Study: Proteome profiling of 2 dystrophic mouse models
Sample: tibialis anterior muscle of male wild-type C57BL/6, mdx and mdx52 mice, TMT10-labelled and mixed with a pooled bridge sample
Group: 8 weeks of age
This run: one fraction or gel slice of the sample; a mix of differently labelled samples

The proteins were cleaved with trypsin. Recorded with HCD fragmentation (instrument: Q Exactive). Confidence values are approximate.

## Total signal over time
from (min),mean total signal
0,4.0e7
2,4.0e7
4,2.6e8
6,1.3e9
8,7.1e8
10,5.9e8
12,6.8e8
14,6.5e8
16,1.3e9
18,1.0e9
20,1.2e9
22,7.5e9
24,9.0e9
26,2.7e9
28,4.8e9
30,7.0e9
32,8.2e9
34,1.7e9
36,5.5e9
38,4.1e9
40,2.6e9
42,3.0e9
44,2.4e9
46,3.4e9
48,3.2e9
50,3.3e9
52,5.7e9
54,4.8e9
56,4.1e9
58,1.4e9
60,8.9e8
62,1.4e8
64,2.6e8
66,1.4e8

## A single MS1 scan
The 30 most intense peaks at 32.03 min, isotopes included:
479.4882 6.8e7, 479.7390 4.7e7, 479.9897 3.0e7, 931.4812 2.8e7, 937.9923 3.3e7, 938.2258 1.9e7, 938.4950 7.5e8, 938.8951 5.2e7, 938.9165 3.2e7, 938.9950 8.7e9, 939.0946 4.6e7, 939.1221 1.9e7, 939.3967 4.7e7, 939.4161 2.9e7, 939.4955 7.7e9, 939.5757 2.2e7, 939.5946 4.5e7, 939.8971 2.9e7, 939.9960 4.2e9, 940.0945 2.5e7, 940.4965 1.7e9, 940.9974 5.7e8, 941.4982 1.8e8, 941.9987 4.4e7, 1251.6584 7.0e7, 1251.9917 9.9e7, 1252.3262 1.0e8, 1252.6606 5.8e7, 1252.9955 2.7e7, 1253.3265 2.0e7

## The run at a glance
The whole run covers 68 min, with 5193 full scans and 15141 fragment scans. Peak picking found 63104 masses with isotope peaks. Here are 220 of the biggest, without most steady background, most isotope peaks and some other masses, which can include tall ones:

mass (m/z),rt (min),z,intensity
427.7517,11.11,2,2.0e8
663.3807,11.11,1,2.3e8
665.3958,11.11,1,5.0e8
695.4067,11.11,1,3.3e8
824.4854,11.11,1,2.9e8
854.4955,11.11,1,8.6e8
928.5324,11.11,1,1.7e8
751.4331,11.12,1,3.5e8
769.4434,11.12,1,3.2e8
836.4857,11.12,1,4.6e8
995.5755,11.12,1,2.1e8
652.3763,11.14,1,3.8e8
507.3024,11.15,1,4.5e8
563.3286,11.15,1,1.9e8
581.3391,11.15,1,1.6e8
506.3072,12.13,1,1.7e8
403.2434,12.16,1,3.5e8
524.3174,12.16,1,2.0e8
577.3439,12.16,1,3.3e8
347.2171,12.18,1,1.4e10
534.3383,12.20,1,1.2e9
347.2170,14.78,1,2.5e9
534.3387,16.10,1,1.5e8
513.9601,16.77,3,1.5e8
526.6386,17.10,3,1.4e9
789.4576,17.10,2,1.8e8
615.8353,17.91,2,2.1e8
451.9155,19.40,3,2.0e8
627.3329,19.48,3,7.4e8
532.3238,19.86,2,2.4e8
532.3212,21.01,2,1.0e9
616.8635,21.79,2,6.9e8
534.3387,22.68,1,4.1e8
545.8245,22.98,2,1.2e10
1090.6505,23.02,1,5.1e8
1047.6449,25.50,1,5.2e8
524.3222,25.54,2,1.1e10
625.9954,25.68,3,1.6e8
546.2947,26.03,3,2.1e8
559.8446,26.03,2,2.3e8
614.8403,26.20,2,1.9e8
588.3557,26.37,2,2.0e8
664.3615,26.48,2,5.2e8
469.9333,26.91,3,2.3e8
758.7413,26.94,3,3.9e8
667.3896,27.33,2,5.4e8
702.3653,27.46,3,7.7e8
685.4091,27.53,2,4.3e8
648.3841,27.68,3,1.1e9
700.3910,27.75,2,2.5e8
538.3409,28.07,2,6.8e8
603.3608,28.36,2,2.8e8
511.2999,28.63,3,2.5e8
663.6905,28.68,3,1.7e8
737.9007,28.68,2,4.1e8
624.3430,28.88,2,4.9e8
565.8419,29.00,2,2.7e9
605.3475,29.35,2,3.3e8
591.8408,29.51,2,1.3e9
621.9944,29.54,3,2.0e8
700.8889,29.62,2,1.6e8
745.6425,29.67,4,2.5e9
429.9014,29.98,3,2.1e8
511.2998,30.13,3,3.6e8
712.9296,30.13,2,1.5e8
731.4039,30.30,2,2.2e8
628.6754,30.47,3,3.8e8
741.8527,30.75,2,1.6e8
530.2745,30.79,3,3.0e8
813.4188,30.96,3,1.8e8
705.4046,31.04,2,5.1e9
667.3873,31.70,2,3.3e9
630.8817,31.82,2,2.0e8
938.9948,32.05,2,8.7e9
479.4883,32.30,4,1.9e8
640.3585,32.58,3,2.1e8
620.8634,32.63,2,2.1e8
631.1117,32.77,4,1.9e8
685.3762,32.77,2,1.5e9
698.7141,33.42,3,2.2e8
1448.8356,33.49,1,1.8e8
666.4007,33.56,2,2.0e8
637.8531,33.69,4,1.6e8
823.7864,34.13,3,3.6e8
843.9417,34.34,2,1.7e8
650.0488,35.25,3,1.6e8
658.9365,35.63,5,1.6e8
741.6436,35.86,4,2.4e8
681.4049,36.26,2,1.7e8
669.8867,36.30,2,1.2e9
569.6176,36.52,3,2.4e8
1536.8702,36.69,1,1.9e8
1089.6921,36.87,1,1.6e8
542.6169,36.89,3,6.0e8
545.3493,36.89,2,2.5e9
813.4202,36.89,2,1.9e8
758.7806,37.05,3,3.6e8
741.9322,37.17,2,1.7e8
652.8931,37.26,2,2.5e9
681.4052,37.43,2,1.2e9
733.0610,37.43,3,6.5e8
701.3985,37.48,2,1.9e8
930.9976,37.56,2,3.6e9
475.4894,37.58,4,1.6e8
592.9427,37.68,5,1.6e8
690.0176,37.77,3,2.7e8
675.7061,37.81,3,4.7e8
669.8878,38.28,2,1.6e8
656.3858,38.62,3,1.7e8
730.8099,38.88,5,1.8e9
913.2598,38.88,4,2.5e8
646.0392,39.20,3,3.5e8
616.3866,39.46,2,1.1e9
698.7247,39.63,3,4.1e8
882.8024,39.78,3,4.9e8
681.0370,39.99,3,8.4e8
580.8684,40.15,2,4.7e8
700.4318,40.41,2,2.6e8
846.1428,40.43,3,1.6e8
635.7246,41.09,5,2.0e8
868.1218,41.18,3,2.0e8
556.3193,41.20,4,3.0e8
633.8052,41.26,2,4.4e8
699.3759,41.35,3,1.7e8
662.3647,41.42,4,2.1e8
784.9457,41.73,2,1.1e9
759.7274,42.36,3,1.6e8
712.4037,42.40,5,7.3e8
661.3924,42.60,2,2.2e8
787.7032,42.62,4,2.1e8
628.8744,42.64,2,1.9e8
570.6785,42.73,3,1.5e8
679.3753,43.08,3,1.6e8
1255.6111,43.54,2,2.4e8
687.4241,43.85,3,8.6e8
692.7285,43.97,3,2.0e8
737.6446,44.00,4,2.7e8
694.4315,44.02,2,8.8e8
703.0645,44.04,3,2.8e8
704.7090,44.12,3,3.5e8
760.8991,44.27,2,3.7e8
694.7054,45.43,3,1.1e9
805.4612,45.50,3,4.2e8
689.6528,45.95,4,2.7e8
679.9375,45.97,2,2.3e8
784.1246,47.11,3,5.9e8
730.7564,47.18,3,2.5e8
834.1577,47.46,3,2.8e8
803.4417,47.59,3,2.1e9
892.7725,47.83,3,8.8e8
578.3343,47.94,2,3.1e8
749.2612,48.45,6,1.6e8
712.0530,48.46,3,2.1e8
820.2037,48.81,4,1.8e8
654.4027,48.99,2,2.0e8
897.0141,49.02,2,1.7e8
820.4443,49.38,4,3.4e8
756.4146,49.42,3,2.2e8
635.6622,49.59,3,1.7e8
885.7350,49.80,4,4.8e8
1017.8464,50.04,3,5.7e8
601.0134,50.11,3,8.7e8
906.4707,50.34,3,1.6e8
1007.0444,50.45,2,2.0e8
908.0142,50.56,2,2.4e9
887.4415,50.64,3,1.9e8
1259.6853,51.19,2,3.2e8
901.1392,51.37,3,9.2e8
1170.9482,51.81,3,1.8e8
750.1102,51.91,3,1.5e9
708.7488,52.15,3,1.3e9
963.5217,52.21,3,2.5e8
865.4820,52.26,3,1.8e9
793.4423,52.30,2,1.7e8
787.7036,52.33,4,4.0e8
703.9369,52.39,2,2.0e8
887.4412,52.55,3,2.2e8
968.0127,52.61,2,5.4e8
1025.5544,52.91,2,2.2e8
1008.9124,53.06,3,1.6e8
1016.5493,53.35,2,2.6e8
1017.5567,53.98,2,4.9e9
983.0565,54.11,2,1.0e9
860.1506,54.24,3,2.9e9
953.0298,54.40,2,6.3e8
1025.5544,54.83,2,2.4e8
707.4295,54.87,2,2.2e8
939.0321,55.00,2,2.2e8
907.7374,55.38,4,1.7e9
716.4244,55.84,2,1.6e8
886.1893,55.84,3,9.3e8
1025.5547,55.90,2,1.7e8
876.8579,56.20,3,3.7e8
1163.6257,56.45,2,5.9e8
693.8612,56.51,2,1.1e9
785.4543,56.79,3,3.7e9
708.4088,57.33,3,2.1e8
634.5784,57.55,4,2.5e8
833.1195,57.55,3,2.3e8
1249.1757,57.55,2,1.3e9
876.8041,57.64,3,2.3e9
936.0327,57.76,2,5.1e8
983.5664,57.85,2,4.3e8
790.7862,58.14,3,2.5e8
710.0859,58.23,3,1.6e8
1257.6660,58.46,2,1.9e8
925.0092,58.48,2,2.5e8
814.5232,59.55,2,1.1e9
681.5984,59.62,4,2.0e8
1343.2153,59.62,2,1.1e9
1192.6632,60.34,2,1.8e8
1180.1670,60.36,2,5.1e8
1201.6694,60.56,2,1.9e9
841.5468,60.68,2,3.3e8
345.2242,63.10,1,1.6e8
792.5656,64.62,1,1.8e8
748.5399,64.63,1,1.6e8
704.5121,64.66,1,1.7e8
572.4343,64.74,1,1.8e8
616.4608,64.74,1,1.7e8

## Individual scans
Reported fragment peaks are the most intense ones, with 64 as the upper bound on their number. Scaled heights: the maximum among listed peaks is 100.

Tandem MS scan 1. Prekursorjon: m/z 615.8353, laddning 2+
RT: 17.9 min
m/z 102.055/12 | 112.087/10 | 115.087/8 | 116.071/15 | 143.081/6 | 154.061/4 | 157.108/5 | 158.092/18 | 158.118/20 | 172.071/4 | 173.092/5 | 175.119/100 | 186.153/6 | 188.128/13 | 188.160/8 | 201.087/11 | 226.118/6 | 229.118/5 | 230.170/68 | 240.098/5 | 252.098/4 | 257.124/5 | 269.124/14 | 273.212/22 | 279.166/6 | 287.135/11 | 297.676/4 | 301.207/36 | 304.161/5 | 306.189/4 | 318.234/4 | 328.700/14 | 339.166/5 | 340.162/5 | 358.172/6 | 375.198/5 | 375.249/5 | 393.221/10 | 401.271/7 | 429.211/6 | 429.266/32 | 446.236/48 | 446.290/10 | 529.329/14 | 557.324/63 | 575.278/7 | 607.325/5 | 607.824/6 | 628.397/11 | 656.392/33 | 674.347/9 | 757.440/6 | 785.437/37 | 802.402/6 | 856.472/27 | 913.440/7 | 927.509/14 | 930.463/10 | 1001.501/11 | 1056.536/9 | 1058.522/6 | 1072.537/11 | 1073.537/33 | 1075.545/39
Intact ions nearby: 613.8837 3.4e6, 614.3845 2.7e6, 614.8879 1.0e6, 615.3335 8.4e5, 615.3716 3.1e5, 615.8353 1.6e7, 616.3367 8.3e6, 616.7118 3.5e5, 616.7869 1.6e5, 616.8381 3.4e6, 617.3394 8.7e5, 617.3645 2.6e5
Assignments:
mz,ion
175.119,y1
304.161,y2
375.198,y3
446.236,y4
575.278,y5
674.347,y6
802.402,y7
930.463,y8
301.207,b1
429.266,b2
557.324,b3
656.392,b4
785.437,b5
856.472,b6
927.509,b7
157.108,y1-18
158.092,y1-17
287.135,y2-17
358.172,y3-17
429.211,y4-17
913.440,y8-17
273.212,a1
401.271,a2
529.329,a3
628.397,a4
757.440,a5
607.325,precursor-17(2+)
115.087,internal-AA-28
143.081,internal-AA
173.092,internal-EA-28
201.087,internal-EA
229.118,internal-VE
257.124,internal-QQ
102.055,imm E
112.087,imm R-17
230.170,intact tag
607.824,precursor-17(2+) 13C
Peptide: [TMT6plex]-AQQVEAAER (0.99)
Protein: Plectin (Plec, Q9QXS1)

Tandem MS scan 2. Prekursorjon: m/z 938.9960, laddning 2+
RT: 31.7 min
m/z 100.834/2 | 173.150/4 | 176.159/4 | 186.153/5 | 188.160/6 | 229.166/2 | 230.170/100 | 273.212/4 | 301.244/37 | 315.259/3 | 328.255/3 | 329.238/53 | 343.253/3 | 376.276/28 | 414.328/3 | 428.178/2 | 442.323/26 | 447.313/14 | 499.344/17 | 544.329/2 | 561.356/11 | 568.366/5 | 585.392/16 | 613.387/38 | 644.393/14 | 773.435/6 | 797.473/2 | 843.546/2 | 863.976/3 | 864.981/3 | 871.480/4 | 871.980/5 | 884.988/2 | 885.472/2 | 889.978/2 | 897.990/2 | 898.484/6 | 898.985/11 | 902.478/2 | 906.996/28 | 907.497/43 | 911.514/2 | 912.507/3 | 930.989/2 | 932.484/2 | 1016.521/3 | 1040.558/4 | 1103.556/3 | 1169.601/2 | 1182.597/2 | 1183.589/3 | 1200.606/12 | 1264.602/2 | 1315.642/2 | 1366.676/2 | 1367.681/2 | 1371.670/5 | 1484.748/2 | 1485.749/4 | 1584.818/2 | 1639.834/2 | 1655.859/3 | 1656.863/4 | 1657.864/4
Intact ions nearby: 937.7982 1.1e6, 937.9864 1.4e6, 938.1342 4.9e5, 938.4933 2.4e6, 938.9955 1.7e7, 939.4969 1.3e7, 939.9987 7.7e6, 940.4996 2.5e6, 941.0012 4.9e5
Assignments:
mz,ion
376.276,y1
447.313,y2
561.356,y3
1264.602,y9
329.238,b1
442.323,b2
499.344,b3
613.387,b4
797.473,b6
911.514,b7
1040.558,b8
1169.601,b9
544.329,y3-17
644.393,y4-64
773.435,y5-64
902.478,y6-64
1016.521,y7-64
1103.556,y8-64
1200.606,y9-64
1371.670,y11-64
1484.748,y12-64
1366.676,b11-64
301.244,a1
414.328,a2
585.392,a4
906.996,precursor-64(2+)
428.178,internal-PSNE
230.170,intact tag
907.497,precursor-64(2+) 13C
1367.681,b11-64 13C
1485.749,y12-64 13C
Peptide: [TMT6plex]-VLGNPSNEEM[Oxidation]NAK[TMT6plex] (0.99)
Protein: Myosin light chain 1/3, skeletal muscle isoform (Myl1, P05977)

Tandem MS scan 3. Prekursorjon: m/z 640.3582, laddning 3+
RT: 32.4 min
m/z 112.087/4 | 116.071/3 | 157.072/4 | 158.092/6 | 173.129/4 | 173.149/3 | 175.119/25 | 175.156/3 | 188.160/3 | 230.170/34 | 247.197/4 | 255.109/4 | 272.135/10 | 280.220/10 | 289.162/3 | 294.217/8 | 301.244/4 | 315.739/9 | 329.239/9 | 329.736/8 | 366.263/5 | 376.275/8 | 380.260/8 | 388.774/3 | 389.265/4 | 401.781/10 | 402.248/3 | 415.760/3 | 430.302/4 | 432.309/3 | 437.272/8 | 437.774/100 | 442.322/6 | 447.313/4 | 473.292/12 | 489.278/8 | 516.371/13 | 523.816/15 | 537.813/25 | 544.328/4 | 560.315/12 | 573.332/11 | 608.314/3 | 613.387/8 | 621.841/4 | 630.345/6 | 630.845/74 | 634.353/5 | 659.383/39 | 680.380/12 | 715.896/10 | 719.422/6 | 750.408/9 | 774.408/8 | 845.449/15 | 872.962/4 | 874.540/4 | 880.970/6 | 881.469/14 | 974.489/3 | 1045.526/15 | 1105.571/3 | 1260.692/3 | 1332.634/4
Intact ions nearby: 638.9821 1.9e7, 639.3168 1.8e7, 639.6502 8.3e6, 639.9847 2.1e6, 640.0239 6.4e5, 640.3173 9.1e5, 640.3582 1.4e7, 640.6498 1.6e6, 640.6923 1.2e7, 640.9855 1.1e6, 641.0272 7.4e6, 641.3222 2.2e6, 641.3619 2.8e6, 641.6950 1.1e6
Assignments:
mz,ion
175.119,y1
289.162,y2
402.248,y3
489.278,y4
560.315,y5
659.383,y6
774.408,y7
845.449,y8
974.489,y9
1045.526,y10
1332.634,y13
294.217,b1(2+)
329.736,b2(2+)
380.260,b3(2+)
874.540,b4
437.774,b4(2+)
473.292,b5(2+)
537.813,b6(2+)
573.332,b7(2+)
1260.692,b8
630.845,b8(2+)
680.380,b9(2+)
715.896,b10(2+)
158.092,y1-17
272.135,y2-17
621.841,b8-18(2+)
750.408,b11-18(2+)
634.353,precursor-18(3+)
112.087,imm R-17
230.170,intact tag
Peptide: [TMT6plex]-K[TMT6plex]ATDAEADVASLNR (0.99)
Protein: Tropomyosin beta chain (Tpm2, P58774) (or a close relative)

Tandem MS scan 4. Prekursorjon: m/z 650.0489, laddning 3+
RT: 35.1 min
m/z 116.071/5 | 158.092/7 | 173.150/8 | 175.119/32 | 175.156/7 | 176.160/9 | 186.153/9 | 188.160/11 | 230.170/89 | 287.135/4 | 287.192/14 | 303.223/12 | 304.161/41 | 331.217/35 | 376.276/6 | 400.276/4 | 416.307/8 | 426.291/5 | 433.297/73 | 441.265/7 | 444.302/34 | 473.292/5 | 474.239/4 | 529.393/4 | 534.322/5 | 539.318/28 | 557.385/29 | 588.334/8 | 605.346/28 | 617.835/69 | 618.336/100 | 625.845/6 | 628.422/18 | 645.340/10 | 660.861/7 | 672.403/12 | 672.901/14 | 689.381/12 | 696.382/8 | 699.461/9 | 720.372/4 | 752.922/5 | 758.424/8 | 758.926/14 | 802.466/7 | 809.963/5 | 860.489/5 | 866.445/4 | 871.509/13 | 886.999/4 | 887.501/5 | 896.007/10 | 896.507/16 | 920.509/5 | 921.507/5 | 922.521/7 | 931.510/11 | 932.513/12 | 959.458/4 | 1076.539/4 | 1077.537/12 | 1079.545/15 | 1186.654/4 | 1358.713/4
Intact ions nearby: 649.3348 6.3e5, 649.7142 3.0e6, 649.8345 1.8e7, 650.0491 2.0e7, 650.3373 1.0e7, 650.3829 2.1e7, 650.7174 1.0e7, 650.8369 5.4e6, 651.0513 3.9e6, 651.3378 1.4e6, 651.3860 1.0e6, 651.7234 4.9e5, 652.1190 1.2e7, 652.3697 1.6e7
Assignments:
mz,ion
376.276,y1
433.297,y2
605.346,y4
720.372,y5
539.318,y6(2+)
660.861,y9(2+)
696.382,y10(2+)
752.922,y11(2+)
331.217,b1
444.302,b2
557.385,b3
628.422,b4
699.461,b5
871.509,b7
672.403,b9(2+)
758.424,b11(2+)
426.291,b2-18
303.223,a1
416.307,a2
529.393,a3
645.340,internal-GDK[TMT6plex]D
230.170,intact tag
672.901,b9(2+) 13C
758.926,b11(2+) 13C
Peptide: [TMT6plex]-TLLAAGDK[TMT6plex]DGDGK[TMT6plex] (0.99)
Protein: Parvalbumin alpha (Pvalb, P32848)

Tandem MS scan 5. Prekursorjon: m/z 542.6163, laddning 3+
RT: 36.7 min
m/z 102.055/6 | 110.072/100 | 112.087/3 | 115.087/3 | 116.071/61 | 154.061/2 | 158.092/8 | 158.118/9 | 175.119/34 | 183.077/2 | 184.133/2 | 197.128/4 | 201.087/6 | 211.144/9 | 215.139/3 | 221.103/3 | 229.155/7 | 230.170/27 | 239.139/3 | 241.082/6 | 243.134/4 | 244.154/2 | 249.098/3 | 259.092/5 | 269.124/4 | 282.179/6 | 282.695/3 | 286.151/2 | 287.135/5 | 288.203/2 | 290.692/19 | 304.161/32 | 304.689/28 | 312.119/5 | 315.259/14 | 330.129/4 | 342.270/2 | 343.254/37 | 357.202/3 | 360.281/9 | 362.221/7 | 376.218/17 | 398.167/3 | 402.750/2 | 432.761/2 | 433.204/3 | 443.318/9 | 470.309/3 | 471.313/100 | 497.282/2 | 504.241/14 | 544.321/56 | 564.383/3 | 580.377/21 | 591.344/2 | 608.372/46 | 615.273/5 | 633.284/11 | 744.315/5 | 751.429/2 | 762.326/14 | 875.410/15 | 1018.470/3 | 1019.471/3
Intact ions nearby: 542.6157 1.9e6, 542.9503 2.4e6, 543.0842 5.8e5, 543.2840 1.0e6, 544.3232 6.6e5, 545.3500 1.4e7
Assignments:
mz,ion
175.119,y1
304.161,y2
433.204,y3
504.241,y4
633.284,y5
762.326,y6
875.410,y7
1018.470,y8
343.254,b1
471.313,b2
608.372,b3
304.689,b3(2+)
751.429,b4
376.218,b4(2+)
432.761,b5(2+)
497.282,b6(2+)
158.092,y1-17
286.151,y2-18
287.135,y2-17
615.273,y5-18
744.315,y6-18
591.344,b3-17
315.259,a1
443.318,a2
580.377,a3
183.077,internal-EA-18
201.087,internal-EA
215.139,internal-LE-28
241.082,internal-EE-18
243.134,internal-LE
259.092,internal-EE
312.119,internal-EEA-18
330.129,internal-EEA
102.055,imm E
110.072,imm H
112.087,imm R-17
230.170,intact tag
1019.471,y8 13C
Peptide: [TMT6plex]-IQHE[Methyl]LEEAEER (0.45); or [TMT6plex]-LQHE[Methyl]LEEAEER (0.45)
The sequence fits with Ile and with Leu.
Protein: Myosin-4 (Myh4, Q5SX39) (or a close relative)

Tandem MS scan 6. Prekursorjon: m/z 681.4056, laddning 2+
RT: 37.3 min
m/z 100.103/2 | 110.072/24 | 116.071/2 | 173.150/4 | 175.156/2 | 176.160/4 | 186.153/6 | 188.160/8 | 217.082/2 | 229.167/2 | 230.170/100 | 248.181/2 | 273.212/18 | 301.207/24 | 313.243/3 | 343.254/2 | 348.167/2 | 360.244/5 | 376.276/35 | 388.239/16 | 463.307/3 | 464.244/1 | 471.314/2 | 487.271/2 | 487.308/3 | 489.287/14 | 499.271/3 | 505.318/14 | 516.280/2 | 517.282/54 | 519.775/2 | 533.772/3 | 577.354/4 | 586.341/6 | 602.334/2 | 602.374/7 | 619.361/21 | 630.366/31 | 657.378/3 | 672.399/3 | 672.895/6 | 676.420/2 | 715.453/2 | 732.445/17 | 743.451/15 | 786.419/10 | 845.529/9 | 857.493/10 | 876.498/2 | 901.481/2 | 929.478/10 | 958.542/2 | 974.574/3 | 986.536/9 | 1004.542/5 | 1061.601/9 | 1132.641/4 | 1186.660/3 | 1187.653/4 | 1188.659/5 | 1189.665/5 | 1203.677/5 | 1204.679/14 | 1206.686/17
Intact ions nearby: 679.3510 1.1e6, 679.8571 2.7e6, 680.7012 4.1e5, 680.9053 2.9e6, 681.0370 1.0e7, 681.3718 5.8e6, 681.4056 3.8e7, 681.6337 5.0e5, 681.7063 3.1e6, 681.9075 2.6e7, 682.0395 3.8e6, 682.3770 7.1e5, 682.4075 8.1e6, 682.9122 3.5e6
Assignments:
mz,ion
376.276,y1
505.318,y2
619.361,y3
732.445,y4
845.529,y5
974.574,y6
1061.601,y7
301.207,b1
388.239,b2
517.282,b3
630.366,b4
743.451,b5
857.493,b6
986.536,b7
487.308,y2-18
602.334,y3-17
499.271,b3-18
273.212,a1
360.244,a2
489.287,a3
602.374,a4
715.453,a5
958.542,a7
672.399,precursor-18(2+)
672.895,precursor-17(2+)
217.082,internal-SE
230.170,intact tag
Peptide: [TMT6plex]-ASEILNEK[TMT6plex] (0.99)
Protein: Nebulin (Neb, A0A571BF58)

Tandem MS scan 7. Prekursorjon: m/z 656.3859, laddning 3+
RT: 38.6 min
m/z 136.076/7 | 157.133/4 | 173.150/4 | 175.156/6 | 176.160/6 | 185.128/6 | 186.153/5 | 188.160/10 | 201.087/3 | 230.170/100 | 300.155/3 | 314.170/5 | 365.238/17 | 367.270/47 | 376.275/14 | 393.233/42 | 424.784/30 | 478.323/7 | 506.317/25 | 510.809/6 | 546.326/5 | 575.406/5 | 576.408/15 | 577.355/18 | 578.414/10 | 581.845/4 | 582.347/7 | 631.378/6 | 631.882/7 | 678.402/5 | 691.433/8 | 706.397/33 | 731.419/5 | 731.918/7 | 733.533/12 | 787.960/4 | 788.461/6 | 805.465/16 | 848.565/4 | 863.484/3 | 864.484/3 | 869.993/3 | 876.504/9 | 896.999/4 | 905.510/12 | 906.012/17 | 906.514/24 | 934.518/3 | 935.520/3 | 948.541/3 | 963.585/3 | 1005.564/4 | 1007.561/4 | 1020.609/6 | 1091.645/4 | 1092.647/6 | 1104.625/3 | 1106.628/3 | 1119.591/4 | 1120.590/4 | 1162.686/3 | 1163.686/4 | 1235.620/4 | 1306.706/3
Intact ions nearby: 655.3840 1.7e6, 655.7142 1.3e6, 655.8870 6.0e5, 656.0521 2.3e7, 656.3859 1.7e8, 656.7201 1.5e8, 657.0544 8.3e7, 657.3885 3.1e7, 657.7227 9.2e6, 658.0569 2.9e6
Assignments:
mz,ion
376.275,y1
733.533,y2
367.270,y2(2+)
848.565,y3
424.784,y3(2+)
963.585,y4
1020.609,y5
510.809,y5(2+)
1091.645,y6
546.326,y6(2+)
1162.686,y7
581.845,y7(2+)
631.378,y8(2+)
731.419,y10(2+)
787.960,y11(2+)
393.233,b1
506.317,b2
577.355,b3
706.397,b4
805.465,b5
876.504,b6
1119.591,b9
365.238,a1
478.323,a2
678.402,a4
157.133,internal-LA-28
185.128,internal-LA
201.087,internal-AE
300.155,internal-AEV
314.170,internal-LAE
136.076,imm Y
230.170,intact tag
631.882,y8(2+) 13C
731.918,y10(2+) 13C
788.461,y11(2+) 13C
1120.590,b9 13C
Peptide: [TMT6plex]-YLAEVAAGDDK[TMT6plex]K[TMT6plex] (0.99)
Protein: 14-3-3 protein zeta/delta (Ywhaz, P63101)

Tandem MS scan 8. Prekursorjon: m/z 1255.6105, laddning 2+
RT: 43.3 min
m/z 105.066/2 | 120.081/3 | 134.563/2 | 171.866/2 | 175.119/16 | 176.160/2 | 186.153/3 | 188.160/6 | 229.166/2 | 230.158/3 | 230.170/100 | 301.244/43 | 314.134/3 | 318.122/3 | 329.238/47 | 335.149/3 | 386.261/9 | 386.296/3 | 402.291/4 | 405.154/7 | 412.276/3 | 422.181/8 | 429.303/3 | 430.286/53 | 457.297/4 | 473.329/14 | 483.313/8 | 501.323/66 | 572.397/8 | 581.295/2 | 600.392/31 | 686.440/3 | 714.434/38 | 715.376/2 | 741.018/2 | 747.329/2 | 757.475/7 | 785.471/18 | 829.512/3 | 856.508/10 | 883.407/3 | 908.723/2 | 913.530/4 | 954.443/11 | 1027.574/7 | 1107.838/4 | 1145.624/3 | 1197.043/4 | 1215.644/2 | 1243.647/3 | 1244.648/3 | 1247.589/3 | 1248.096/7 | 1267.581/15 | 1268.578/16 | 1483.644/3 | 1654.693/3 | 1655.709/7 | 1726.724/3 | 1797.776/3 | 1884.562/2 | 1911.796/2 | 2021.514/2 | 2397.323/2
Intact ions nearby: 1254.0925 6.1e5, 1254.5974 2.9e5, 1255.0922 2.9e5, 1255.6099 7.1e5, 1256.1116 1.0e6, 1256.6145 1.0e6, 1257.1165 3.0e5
Assignments:
mz,ion
175.119,y1
335.149,y2
422.181,y3
883.407,y7
954.443,y8
1267.581,y11
1483.644,y13
329.238,b1
430.286,b2
501.323,b3
600.392,b4
714.434,b5
785.471,b6
856.508,b7
913.530,b8
1027.574,b9
1243.647,b11
318.122,y2-17
405.154,y3-17
412.276,b2-18
483.313,b3-18
301.244,a1
402.291,a2
473.329,a3
572.397,a4
686.440,a5
757.475,a6
314.134,internal-SEP
120.081,imm F
230.170,intact tag
1244.648,b11 13C
1268.578,y11 13C
Peptide: [TMT6plex]-VTAVNAAGNSEPSEASNFISC[Carbamidomethyl]R (0.99)
Protein: Titin (Ttn, A2ASS6)

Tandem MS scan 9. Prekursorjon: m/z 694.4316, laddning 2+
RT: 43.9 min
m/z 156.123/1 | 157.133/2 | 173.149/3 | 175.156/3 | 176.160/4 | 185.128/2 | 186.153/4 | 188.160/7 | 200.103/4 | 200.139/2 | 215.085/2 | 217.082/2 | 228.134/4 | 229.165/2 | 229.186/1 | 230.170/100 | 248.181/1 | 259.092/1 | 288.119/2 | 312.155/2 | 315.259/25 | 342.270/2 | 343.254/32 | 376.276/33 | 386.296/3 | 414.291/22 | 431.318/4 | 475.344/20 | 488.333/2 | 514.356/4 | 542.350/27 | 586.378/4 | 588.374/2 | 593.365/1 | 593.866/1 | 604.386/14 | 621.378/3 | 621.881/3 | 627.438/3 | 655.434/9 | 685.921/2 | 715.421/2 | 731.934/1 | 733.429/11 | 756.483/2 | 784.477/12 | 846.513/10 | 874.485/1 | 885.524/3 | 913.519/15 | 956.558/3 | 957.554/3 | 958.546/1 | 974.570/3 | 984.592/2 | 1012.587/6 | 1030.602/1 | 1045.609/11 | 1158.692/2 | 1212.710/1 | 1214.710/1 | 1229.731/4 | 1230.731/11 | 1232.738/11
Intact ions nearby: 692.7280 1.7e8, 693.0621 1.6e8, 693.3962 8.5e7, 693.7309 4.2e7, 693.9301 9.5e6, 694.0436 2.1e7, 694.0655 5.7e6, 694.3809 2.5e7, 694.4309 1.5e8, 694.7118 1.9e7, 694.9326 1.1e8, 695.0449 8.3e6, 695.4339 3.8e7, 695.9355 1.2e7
Assignments:
mz,ion
376.276,y1
475.344,y2
604.386,y3
733.429,y4
846.513,y5
974.570,y6
1045.609,y7
343.254,b1
414.291,b2
542.350,b3
655.434,b4
784.477,b5
913.519,b6
1012.587,b7
586.378,y3-18
715.421,y4-18
956.558,y6-18
957.554,y6-17
315.259,a1
386.296,a2
514.356,a3
627.438,a4
756.483,a5
885.524,a6
984.592,a7
685.921,precursor-17(2+)
200.103,internal-AQ
259.092,internal-EE
230.170,intact tag
Peptide: [TMT6plex]-IAQLEEVK[TMT6plex] (0.99)
Protein: ATP synthase peripheral stalk subunit b, mitochondrial (Atp5pb, Q9CQQ7)

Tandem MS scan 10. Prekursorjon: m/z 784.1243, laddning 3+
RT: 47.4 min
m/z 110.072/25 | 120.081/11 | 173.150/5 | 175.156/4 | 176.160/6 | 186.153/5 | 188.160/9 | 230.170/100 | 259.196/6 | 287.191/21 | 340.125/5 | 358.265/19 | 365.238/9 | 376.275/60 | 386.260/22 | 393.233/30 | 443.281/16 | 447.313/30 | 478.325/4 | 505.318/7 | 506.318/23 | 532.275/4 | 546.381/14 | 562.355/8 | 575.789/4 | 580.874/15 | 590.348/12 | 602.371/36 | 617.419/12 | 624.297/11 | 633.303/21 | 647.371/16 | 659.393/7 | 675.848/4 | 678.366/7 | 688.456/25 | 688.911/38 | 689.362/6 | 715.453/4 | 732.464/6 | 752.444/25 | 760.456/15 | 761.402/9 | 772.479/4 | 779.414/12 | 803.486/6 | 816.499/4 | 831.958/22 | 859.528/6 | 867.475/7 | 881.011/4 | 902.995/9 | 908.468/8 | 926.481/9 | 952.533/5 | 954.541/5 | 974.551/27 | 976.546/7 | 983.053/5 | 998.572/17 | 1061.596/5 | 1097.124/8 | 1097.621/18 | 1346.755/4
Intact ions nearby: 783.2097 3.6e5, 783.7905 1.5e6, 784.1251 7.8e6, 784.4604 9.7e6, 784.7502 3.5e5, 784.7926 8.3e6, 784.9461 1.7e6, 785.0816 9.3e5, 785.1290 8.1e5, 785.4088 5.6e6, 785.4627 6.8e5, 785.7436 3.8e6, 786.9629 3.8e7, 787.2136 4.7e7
Assignments:
mz,ion
376.275,y1
447.313,y2
546.381,y3
617.419,y4
688.456,y5
803.486,y6
580.874,y7(2+)
688.911,y9(2+)
881.011,y13(2+)
954.541,y14(2+)
983.053,y15(2+)
287.191,b1
386.260,b2
443.281,b3
590.348,b4
647.371,b5
760.456,b6
859.528,b7
974.551,b8
831.958,b12(2+)
867.475,b13(2+)
902.995,b14(2+)
952.533,b15(2+)
259.196,a1
358.265,a2
562.355,a4
732.464,a6
689.362,internal-DSEK[TMT6plex]
120.081,imm F
230.170,intact tag
Peptide: [TMT6plex]-GVGFGLVDSEK[TMT6plex]DAAVAK[TMT6plex] (0.99)
Protein: Calsequestrin-1 (Casq1, O09165)

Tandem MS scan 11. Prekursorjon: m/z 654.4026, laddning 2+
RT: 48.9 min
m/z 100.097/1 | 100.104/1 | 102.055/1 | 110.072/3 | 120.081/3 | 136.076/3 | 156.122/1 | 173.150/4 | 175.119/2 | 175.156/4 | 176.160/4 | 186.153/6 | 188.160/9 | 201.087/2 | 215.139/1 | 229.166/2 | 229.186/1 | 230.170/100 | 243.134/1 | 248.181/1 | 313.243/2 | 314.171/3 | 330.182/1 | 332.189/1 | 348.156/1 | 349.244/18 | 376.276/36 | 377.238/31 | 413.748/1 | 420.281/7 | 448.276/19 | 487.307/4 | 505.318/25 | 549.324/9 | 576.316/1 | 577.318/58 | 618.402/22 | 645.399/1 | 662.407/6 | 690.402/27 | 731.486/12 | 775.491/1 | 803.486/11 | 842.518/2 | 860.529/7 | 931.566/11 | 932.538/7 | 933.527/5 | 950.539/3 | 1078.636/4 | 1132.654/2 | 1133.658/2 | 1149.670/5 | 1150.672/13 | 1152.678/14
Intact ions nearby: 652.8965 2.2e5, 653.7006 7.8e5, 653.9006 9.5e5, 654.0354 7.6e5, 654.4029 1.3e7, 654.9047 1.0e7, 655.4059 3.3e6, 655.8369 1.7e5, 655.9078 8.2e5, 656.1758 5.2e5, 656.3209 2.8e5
Assignments:
mz,ion
376.276,y1
505.318,y2
618.402,y3
731.486,y4
860.529,y5
931.566,y6
377.238,b1
448.276,b2
577.318,b3
690.402,b4
803.486,b5
932.538,b6
487.307,y2-18
842.518,y5-18
349.244,a1
420.281,a2
549.324,a3
662.407,a4
775.491,a5
645.399,precursor-18(2+)
201.087,internal-AE
215.139,internal-EI-28
243.134,internal-EI
314.171,internal-AEI
102.055,imm E
120.081,imm F
230.170,intact tag
Peptide: [TMT6plex]-FAEIIEK[TMT6plex] (0.99)
Protein: Cytosol aminopeptidase (Lap3, Q9CPY7)

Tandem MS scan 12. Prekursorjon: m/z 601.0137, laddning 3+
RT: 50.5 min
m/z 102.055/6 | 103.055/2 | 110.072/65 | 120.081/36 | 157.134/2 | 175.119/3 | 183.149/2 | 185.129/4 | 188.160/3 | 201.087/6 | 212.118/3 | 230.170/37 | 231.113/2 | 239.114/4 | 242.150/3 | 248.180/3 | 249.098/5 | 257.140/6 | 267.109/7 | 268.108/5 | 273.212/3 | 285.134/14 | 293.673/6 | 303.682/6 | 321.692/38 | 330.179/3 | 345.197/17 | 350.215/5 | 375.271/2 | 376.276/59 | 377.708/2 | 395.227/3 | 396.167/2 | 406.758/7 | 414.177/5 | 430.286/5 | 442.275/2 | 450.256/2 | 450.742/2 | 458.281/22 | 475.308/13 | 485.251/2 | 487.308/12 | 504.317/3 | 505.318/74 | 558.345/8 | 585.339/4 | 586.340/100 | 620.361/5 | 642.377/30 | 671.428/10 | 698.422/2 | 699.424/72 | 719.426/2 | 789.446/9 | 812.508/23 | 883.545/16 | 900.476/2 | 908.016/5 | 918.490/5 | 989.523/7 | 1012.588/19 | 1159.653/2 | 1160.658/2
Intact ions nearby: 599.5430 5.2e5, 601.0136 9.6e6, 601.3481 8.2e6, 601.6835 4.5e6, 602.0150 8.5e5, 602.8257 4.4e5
Assignments:
mz,ion
376.276,y1
505.318,y2
642.377,y3
321.692,y3(2+)
789.446,y4
395.227,y4(2+)
918.490,y5
989.523,y6
345.197,b1
458.281,b2
586.340,b3
699.424,b4
812.508,b5
883.545,b6
1012.588,b7
1159.653,b8
487.308,y2-18
900.476,y5-18
450.742,y5-18(2+)
430.286,a2
558.345,a3
671.428,a4
157.134,internal-LA-28
185.129,internal-LA
201.087,internal-AE
239.114,internal-HE-28
242.150,internal-LQ
249.098,internal-HE-18
257.140,internal-FH-28
267.109,internal-HE
285.134,internal-FH
396.167,internal-EFH-18
414.177,internal-EFH
102.055,imm E
110.072,imm H
120.081,imm F
230.170,intact tag
1160.658,b8 13C
Peptide: [TMT6plex]-DLQILAEFHEK[TMT6plex] (0.99)
Protein: Serine (or cysteine) peptidase inhibitor, clade A, member 3K (Serpina3k, A0A0R4J0I1) (or a close relative)

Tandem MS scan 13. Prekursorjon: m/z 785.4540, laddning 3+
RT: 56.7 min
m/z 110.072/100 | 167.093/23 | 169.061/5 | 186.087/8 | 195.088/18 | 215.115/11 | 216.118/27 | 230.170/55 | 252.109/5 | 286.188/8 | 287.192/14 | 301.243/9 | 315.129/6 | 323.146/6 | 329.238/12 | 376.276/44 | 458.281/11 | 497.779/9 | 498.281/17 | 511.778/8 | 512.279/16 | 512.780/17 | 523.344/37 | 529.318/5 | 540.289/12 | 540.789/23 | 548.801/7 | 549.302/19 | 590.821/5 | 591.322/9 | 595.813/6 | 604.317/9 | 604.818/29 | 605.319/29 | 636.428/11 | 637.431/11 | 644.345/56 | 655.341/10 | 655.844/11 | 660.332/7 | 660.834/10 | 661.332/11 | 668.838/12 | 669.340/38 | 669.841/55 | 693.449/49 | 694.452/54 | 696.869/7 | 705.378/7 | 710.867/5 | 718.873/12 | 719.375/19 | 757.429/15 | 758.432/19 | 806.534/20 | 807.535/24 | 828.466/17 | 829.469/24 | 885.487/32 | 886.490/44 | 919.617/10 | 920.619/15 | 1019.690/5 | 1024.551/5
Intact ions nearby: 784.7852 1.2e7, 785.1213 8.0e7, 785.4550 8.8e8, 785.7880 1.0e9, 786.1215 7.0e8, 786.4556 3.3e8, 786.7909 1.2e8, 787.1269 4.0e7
Assignments:
mz,ion
376.276,y1
523.344,y2
636.428,y3
693.449,y4
806.534,y5
919.617,y6
329.238,b1
458.281,b2
529.318,b3
644.345,b4
757.429,b5
828.466,b6
885.487,b7
511.778,b8(2+)
540.289,b9(2+)
604.317,b10(2+)
668.838,b11(2+)
660.332,b11-17(2+)
301.243,a1
252.109,internal-GHG
315.129,internal-GQE
323.146,internal-HGQ
110.072,imm H
230.170,intact tag
660.834,b11-17(2+) 13C
661.332,b11-17(2+) 13C2
Peptide: [TMT6plex]-VEADLAGHGQEVLIGLFK[TMT6plex] (0.99)
Protein: Myoglobin (Mb, P04247)

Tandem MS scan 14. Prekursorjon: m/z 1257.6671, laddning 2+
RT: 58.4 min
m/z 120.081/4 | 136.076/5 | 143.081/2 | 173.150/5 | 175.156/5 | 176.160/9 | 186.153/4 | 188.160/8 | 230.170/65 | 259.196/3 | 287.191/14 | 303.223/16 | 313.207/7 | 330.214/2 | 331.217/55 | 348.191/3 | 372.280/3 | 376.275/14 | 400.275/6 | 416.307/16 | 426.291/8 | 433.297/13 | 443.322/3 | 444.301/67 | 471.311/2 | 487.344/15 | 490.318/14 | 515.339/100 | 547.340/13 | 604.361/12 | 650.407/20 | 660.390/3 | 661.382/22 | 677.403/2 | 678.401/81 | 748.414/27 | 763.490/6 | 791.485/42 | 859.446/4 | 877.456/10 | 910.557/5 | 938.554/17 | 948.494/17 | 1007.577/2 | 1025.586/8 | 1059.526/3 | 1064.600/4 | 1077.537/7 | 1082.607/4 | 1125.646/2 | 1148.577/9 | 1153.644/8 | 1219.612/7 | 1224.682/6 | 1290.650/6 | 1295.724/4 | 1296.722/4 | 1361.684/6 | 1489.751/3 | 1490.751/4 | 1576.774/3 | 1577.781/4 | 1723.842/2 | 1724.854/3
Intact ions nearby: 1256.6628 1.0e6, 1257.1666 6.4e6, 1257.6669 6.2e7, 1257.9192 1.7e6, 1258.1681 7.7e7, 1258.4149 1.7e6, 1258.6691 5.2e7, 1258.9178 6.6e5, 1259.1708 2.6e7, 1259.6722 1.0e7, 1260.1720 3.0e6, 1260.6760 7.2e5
Assignments:
mz,ion
376.275,y1
433.297,y2
490.318,y3
547.340,y4
604.361,y5
661.382,y6
748.414,y7
877.456,y8
948.494,y9
1077.537,y10
1148.577,y11
1219.612,y12
1290.650,y13
1361.684,y14
1489.751,y16
1576.774,y17
1723.842,y18
331.217,b1
444.301,b2
515.339,b3
678.401,b4
791.485,b5
938.554,b6
1025.586,b7
1082.607,b8
1153.644,b9
1224.682,b10
1295.724,b11
859.446,y8-18
1059.526,y10-18
426.291,b2-18
660.390,b4-18
1007.577,b7-18
1064.600,b8-18
303.223,a1
416.307,a2
487.344,a3
650.407,a4
763.490,a5
910.557,a6
1125.646,a9
143.081,internal-AA
348.191,internal-LAY
120.081,imm F
136.076,imm Y
230.170,intact tag
1296.722,b11 13C
1490.751,y16 13C
1577.781,y17 13C
1724.854,y18 13C
Peptide: [TMT6plex]-TLAYLFSGAAAAAEAESGGGGGK[TMT6plex] (0.99)
Protein: Myosin-1 (Myh1, Q5SX40)

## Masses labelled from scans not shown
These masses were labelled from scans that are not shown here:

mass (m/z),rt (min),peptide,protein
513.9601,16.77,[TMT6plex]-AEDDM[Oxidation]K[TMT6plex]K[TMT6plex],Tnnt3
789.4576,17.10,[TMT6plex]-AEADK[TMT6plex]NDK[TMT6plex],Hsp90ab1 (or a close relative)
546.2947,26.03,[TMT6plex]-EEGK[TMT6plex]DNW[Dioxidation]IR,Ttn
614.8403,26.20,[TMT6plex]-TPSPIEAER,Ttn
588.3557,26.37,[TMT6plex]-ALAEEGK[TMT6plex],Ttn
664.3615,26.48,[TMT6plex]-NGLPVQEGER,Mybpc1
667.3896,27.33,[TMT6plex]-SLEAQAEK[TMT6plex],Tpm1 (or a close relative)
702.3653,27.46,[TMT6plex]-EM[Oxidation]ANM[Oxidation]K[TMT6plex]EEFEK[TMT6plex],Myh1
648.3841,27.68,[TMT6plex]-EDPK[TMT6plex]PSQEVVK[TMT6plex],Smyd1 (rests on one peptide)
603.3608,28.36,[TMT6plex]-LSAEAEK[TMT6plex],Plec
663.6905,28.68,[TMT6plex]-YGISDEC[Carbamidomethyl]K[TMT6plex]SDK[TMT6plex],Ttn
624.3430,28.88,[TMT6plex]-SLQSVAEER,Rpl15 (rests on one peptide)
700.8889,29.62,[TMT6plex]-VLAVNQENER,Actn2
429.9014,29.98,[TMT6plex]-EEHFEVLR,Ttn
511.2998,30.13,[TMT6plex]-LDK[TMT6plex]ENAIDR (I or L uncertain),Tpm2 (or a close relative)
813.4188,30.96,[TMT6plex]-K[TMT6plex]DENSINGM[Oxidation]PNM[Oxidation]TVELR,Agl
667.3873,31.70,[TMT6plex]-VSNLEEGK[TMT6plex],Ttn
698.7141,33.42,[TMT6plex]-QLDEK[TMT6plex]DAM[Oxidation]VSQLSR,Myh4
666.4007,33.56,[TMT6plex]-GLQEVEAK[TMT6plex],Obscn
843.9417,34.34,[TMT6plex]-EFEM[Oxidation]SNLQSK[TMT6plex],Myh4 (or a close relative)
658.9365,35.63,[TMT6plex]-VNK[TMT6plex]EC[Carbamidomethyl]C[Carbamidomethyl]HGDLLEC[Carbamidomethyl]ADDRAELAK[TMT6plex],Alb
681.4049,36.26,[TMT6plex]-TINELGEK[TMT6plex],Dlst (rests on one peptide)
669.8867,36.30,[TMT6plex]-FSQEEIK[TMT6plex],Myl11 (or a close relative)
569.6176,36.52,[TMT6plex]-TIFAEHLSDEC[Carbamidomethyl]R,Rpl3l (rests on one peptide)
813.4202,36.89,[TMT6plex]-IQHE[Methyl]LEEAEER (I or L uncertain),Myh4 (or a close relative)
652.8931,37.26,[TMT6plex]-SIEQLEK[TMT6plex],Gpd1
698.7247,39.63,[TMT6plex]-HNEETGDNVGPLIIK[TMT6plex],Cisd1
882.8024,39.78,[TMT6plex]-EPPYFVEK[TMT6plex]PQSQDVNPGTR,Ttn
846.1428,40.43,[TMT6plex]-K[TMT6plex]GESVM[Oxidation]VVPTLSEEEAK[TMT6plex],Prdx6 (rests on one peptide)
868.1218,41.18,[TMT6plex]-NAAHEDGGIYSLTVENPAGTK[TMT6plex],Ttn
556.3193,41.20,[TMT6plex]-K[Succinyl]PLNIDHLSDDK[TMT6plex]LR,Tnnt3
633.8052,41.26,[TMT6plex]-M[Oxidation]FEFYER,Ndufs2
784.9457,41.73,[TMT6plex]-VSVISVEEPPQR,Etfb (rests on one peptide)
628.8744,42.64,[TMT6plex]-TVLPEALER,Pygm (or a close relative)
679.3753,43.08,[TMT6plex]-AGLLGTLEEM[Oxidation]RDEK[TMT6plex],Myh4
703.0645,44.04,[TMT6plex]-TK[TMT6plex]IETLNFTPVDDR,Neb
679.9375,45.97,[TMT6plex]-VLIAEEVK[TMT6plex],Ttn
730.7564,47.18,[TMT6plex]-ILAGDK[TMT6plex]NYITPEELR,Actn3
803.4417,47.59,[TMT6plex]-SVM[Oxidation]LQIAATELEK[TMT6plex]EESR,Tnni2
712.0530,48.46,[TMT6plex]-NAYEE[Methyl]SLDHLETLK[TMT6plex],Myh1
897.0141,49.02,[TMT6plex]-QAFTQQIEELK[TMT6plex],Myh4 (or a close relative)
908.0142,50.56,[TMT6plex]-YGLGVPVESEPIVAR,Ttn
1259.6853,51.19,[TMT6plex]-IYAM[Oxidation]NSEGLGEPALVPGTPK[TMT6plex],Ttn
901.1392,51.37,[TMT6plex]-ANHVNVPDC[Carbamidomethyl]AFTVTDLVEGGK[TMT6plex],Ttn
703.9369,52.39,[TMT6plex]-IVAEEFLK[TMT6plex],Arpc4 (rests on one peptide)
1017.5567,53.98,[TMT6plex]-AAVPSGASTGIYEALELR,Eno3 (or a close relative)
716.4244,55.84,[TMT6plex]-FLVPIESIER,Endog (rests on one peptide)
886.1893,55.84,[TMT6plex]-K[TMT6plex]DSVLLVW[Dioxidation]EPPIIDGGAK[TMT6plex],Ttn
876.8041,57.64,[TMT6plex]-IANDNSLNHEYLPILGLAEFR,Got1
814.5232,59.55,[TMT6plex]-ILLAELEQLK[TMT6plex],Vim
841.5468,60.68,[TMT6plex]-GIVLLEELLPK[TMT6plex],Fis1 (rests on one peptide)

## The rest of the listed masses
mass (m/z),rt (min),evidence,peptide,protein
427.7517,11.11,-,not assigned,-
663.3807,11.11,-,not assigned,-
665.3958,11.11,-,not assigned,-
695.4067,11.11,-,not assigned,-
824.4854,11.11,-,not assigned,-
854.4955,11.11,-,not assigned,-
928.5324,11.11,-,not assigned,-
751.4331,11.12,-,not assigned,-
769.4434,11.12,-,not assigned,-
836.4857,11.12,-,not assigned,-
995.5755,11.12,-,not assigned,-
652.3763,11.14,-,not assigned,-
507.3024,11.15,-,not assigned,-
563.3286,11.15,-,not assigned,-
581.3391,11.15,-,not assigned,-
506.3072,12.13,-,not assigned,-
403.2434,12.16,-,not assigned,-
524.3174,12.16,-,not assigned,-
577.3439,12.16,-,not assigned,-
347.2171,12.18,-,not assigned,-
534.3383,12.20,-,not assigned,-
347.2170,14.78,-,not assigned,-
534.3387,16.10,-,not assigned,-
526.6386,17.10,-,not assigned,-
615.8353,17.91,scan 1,[TMT6plex]-AQQVEAAER,Plec
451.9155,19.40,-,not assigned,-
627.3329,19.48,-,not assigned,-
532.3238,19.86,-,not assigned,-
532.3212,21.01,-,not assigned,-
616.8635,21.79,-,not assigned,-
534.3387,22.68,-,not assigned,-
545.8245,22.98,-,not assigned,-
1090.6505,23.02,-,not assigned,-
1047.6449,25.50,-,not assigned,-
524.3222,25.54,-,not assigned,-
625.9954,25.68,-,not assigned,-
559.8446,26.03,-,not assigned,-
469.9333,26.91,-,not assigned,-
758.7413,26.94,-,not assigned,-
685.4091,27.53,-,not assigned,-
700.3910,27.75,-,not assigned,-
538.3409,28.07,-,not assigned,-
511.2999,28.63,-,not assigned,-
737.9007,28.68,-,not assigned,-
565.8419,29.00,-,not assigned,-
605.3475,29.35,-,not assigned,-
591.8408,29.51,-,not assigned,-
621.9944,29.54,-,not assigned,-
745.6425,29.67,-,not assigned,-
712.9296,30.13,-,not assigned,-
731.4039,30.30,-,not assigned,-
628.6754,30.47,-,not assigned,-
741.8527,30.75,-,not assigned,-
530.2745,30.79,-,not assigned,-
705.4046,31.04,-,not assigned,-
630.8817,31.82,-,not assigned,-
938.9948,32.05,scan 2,[TMT6plex]-VLGNPSNEEM[Oxidation]NAK[TMT6plex],Myl1
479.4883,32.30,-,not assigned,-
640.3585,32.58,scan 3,[TMT6plex]-K[TMT6plex]ATDAEADVASLNR,Tpm2 (or a close relative)
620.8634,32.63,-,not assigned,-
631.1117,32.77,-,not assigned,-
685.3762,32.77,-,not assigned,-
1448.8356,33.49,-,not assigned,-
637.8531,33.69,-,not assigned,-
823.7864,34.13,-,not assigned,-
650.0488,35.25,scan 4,[TMT6plex]-TLLAAGDK[TMT6plex]DGDGK[TMT6plex],Pvalb
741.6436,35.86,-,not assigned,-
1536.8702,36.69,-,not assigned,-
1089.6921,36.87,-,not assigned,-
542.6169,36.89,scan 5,[TMT6plex]-IQHE[Methyl]LEEAEER (I or L uncertain),Myh4 (or a close relative)
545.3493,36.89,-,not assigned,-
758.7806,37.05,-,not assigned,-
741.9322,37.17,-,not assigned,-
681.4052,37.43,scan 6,[TMT6plex]-ASEILNEK[TMT6plex],Neb
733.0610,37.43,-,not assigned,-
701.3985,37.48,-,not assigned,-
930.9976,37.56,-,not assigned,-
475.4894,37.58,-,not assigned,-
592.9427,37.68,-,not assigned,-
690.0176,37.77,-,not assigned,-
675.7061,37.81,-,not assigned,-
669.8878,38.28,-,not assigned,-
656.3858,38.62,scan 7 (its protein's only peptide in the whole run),[TMT6plex]-YLAEVAAGDDK[TMT6plex]K[TMT6plex],Ywhaz (rests on one peptide)
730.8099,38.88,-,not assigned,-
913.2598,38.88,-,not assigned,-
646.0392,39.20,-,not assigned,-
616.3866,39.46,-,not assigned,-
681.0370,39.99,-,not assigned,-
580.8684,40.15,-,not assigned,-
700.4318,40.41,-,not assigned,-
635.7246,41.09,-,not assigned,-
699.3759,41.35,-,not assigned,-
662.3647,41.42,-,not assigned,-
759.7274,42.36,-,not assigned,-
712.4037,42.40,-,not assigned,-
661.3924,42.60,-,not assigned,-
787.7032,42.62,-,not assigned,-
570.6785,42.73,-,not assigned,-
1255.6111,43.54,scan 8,[TMT6plex]-VTAVNAAGNSEPSEASNFISC[Carbamidomethyl]R,Ttn
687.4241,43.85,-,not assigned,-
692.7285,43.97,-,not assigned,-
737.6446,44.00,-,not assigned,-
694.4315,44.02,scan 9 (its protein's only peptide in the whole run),[TMT6plex]-IAQLEEVK[TMT6plex],Atp5pb (rests on one peptide)
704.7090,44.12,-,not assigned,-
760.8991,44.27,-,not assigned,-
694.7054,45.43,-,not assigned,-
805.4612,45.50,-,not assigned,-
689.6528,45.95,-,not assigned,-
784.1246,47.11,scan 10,[TMT6plex]-GVGFGLVDSEK[TMT6plex]DAAVAK[TMT6plex],Casq1
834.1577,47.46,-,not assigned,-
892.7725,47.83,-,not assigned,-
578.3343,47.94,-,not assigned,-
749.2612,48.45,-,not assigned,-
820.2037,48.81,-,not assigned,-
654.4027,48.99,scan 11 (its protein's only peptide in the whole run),[TMT6plex]-FAEIIEK[TMT6plex],Lap3 (rests on one peptide)
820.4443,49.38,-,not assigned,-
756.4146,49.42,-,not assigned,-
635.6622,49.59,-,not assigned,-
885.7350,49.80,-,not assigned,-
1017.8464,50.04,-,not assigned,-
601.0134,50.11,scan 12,[TMT6plex]-DLQILAEFHEK[TMT6plex],Serpina3k (or a close relative)
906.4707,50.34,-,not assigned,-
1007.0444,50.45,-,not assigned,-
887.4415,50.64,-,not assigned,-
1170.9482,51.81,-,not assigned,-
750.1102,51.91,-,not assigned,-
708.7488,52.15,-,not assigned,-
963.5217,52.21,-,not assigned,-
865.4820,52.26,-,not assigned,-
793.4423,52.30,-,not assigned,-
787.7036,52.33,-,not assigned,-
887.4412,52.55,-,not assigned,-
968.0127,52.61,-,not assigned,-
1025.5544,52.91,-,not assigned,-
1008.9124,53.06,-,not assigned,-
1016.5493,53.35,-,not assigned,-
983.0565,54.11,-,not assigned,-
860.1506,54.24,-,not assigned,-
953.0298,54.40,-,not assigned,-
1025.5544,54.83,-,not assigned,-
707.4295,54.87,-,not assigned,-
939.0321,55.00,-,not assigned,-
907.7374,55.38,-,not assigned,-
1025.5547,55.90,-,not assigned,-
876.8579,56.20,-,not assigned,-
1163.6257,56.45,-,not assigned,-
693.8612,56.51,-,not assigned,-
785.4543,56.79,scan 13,[TMT6plex]-VEADLAGHGQEVLIGLFK[TMT6plex],Mb
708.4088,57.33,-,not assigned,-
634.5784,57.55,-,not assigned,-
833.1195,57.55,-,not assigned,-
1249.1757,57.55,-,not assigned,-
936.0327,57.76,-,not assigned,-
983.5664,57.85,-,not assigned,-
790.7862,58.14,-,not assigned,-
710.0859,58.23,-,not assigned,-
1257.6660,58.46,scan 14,[TMT6plex]-TLAYLFSGAAAAAEAESGGGGGK[TMT6plex],Myh1
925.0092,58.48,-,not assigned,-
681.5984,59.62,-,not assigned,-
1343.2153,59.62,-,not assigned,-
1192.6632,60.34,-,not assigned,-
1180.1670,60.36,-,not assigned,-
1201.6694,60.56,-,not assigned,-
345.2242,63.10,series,"probably a PEG-type polymer or detergent, one of a series 44.026 Da apart in neutral mass",-
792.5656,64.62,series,"probably a PEG-type polymer or detergent, one of a series 44.026 Da apart in neutral mass",-
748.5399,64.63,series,"probably a PEG-type polymer or detergent, one of a series 44.026 Da apart in neutral mass",-
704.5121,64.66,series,"probably a PEG-type polymer or detergent, one of a series 44.026 Da apart in neutral mass",-
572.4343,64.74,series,"probably a PEG-type polymer or detergent, one of a series 44.026 Da apart in neutral mass",-
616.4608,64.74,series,"probably a PEG-type polymer or detergent, one of a series 44.026 Da apart in neutral mass",-

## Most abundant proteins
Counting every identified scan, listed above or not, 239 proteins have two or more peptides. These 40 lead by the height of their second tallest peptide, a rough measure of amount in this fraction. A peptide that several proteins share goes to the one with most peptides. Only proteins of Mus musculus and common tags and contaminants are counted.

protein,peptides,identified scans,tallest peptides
"Titin (Ttn, A2ASS6)",222,291,3.3e9 2.4e9 9.3e8
"Myosin-4 (Myh4, Q5SX39)",76,139,2.3e9 6.0e8 2.2e8
"Nebulin (Neb, A0A571BF58)",54,72,1.2e9 2.8e8 1.1e8
"Myosin-1 (Myh1, Q5SX40)",28,46,7.7e8 2.4e8 2.1e8
"Tropomyosin beta chain (Tpm2, P58774)",24,35,3.6e8 2.1e8 1.1e8
"Plectin (Plec, Q9QXS1)",26,32,2.8e8 2.1e8 9.3e7
"Glycogen phosphorylase, muscle form (Pygm, Q9WUB3)",21,35,3.7e9 1.9e8 8.2e7
"Troponin T, fast skeletal muscle (Tnnt3, Q9QZ47)",7,12,3.0e8 1.5e8 1.2e7
"Myosin light chain 1/3, skeletal muscle isoform (Myl1, P05977)",14,43,8.7e9 1.4e8 3.6e7
"Actin, aortic smooth muscle (Acta2, P62737) (or a close relative)",14,18,3.1e8 1.4e8 1.4e8
"Myosin regulatory light chain 11 (Myl11, P97457)",14,28,1.2e9 1.3e8 1.0e8
"Creatine kinase M-type (Ckm, P07310)",12,16,3.4e8 1.2e8 5.4e7
"Heat shock protein HSP 90-beta (Hsp90ab1, P11499)",6,13,1.8e8 1.1e8 7.2e6
"Sarcoplasmic/endoplasmic reticulum calcium ATPase 1 (Atp2a1, Q8R429)",22,33,1.2e8 1.0e8 5.1e7
"Alpha-actinin-2 (Actn2, Q9JI91)",14,20,1.6e8 9.7e7 6.6e7
"Alpha-actinin-3 (Actn3, O88990)",16,26,2.5e8 9.0e7 8.3e7
"Calsequestrin-1 (Casq1, O09165)",10,13,5.9e8 8.8e7 4.8e7
"Endoplasmic reticulum chaperone BiP (Hspa5, P20029)",4,6,9.3e7 8.1e7 7.1e7
"Beta-enolase (Eno3, P21550)",9,24,4.9e9 7.8e7 4.2e7
"Heat shock cognate 71 kDa protein (Hspa8, P63017)",6,6,1.0e8 6.9e7 4.6e6
"Complex I assembly factor ACAD9, mitochondrial (Acad9, Q8JZN5)",3,4,1.4e8 6.5e7 3.1e7
"Pyruvate kinase PKM (Pkm, P52480)",13,19,2.9e9 6.2e7 1.2e7
"Parvalbumin alpha (Pvalb, P32848)",5,8,1.6e8 6.1e7 4.6e7
"Tropomyosin alpha-1 chain (Tpm1, P58771)",15,18,5.4e8 5.8e7 2.9e7
"ATP synthase F(1) complex subunit alpha, mitochondrial (Atp5f1a, Q03265)",15,18,1.2e8 5.7e7 8.5e6
"Kinectin (Ktn1, Q61595)",5,9,1.1e8 5.6e7 3.2e7
"Obscurin (Obscn, A2AAJ9)",12,15,2.0e8 5.3e7 2.1e7
"Albumin (Alb, P07724)",7,8,1.6e8 5.1e7 2.3e7
"Serine (or cysteine) peptidase inhibitor, clade A, member 3K (Serpina3k, A0A0R4J0I1)",3,5,8.7e8 5.1e7 2.9e6
"Fructose-bisphosphate aldolase A (Aldoa, P05064)",9,15,6.2e7 4.4e7 2.9e7
"Isocitrate dehydrogenase [NAD] subunit alpha, mitochondrial (Idh3a, Q9D6R2)",4,7,5.1e7 4.3e7 8.2e6
"14-3-3 protein gamma (Ywhag, P61982)",3,3,8.5e7 4.3e7 2.5e7
"Glycerol-3-phosphate dehydrogenase [NAD(+)], cytoplasmic (Gpd1, P13707)",4,5,2.5e9 4.0e7 1.1e7
"Myosin-binding protein C, slow-type (Mybpc1, Q6P6L5)",11,13,5.2e8 3.7e7 3.1e7
"Collagen alpha-1(III) chain (Col3a1, P08121)",5,7,7.5e7 3.5e7 1.3e7
"Phosphoglycerate mutase 2 (Pgam2, O70250)",5,10,6.2e7 3.2e7 6.7e6
"Dysferlin (Dysf, Q9ESD7)",2,2,4.1e7 3.1e7
"Acyl carrier protein, mitochondrial (Ndufab1, Q9CR21)",3,3,3.3e7 2.7e7 2.6e6
"Troponin C, skeletal muscle (Tnnc2, P20801)",9,12,5.6e7 2.4e7 1.2e7
"Myomesin-1 (Myom1, Q62234)",8,9,2.4e7 2.4e7 1.5e7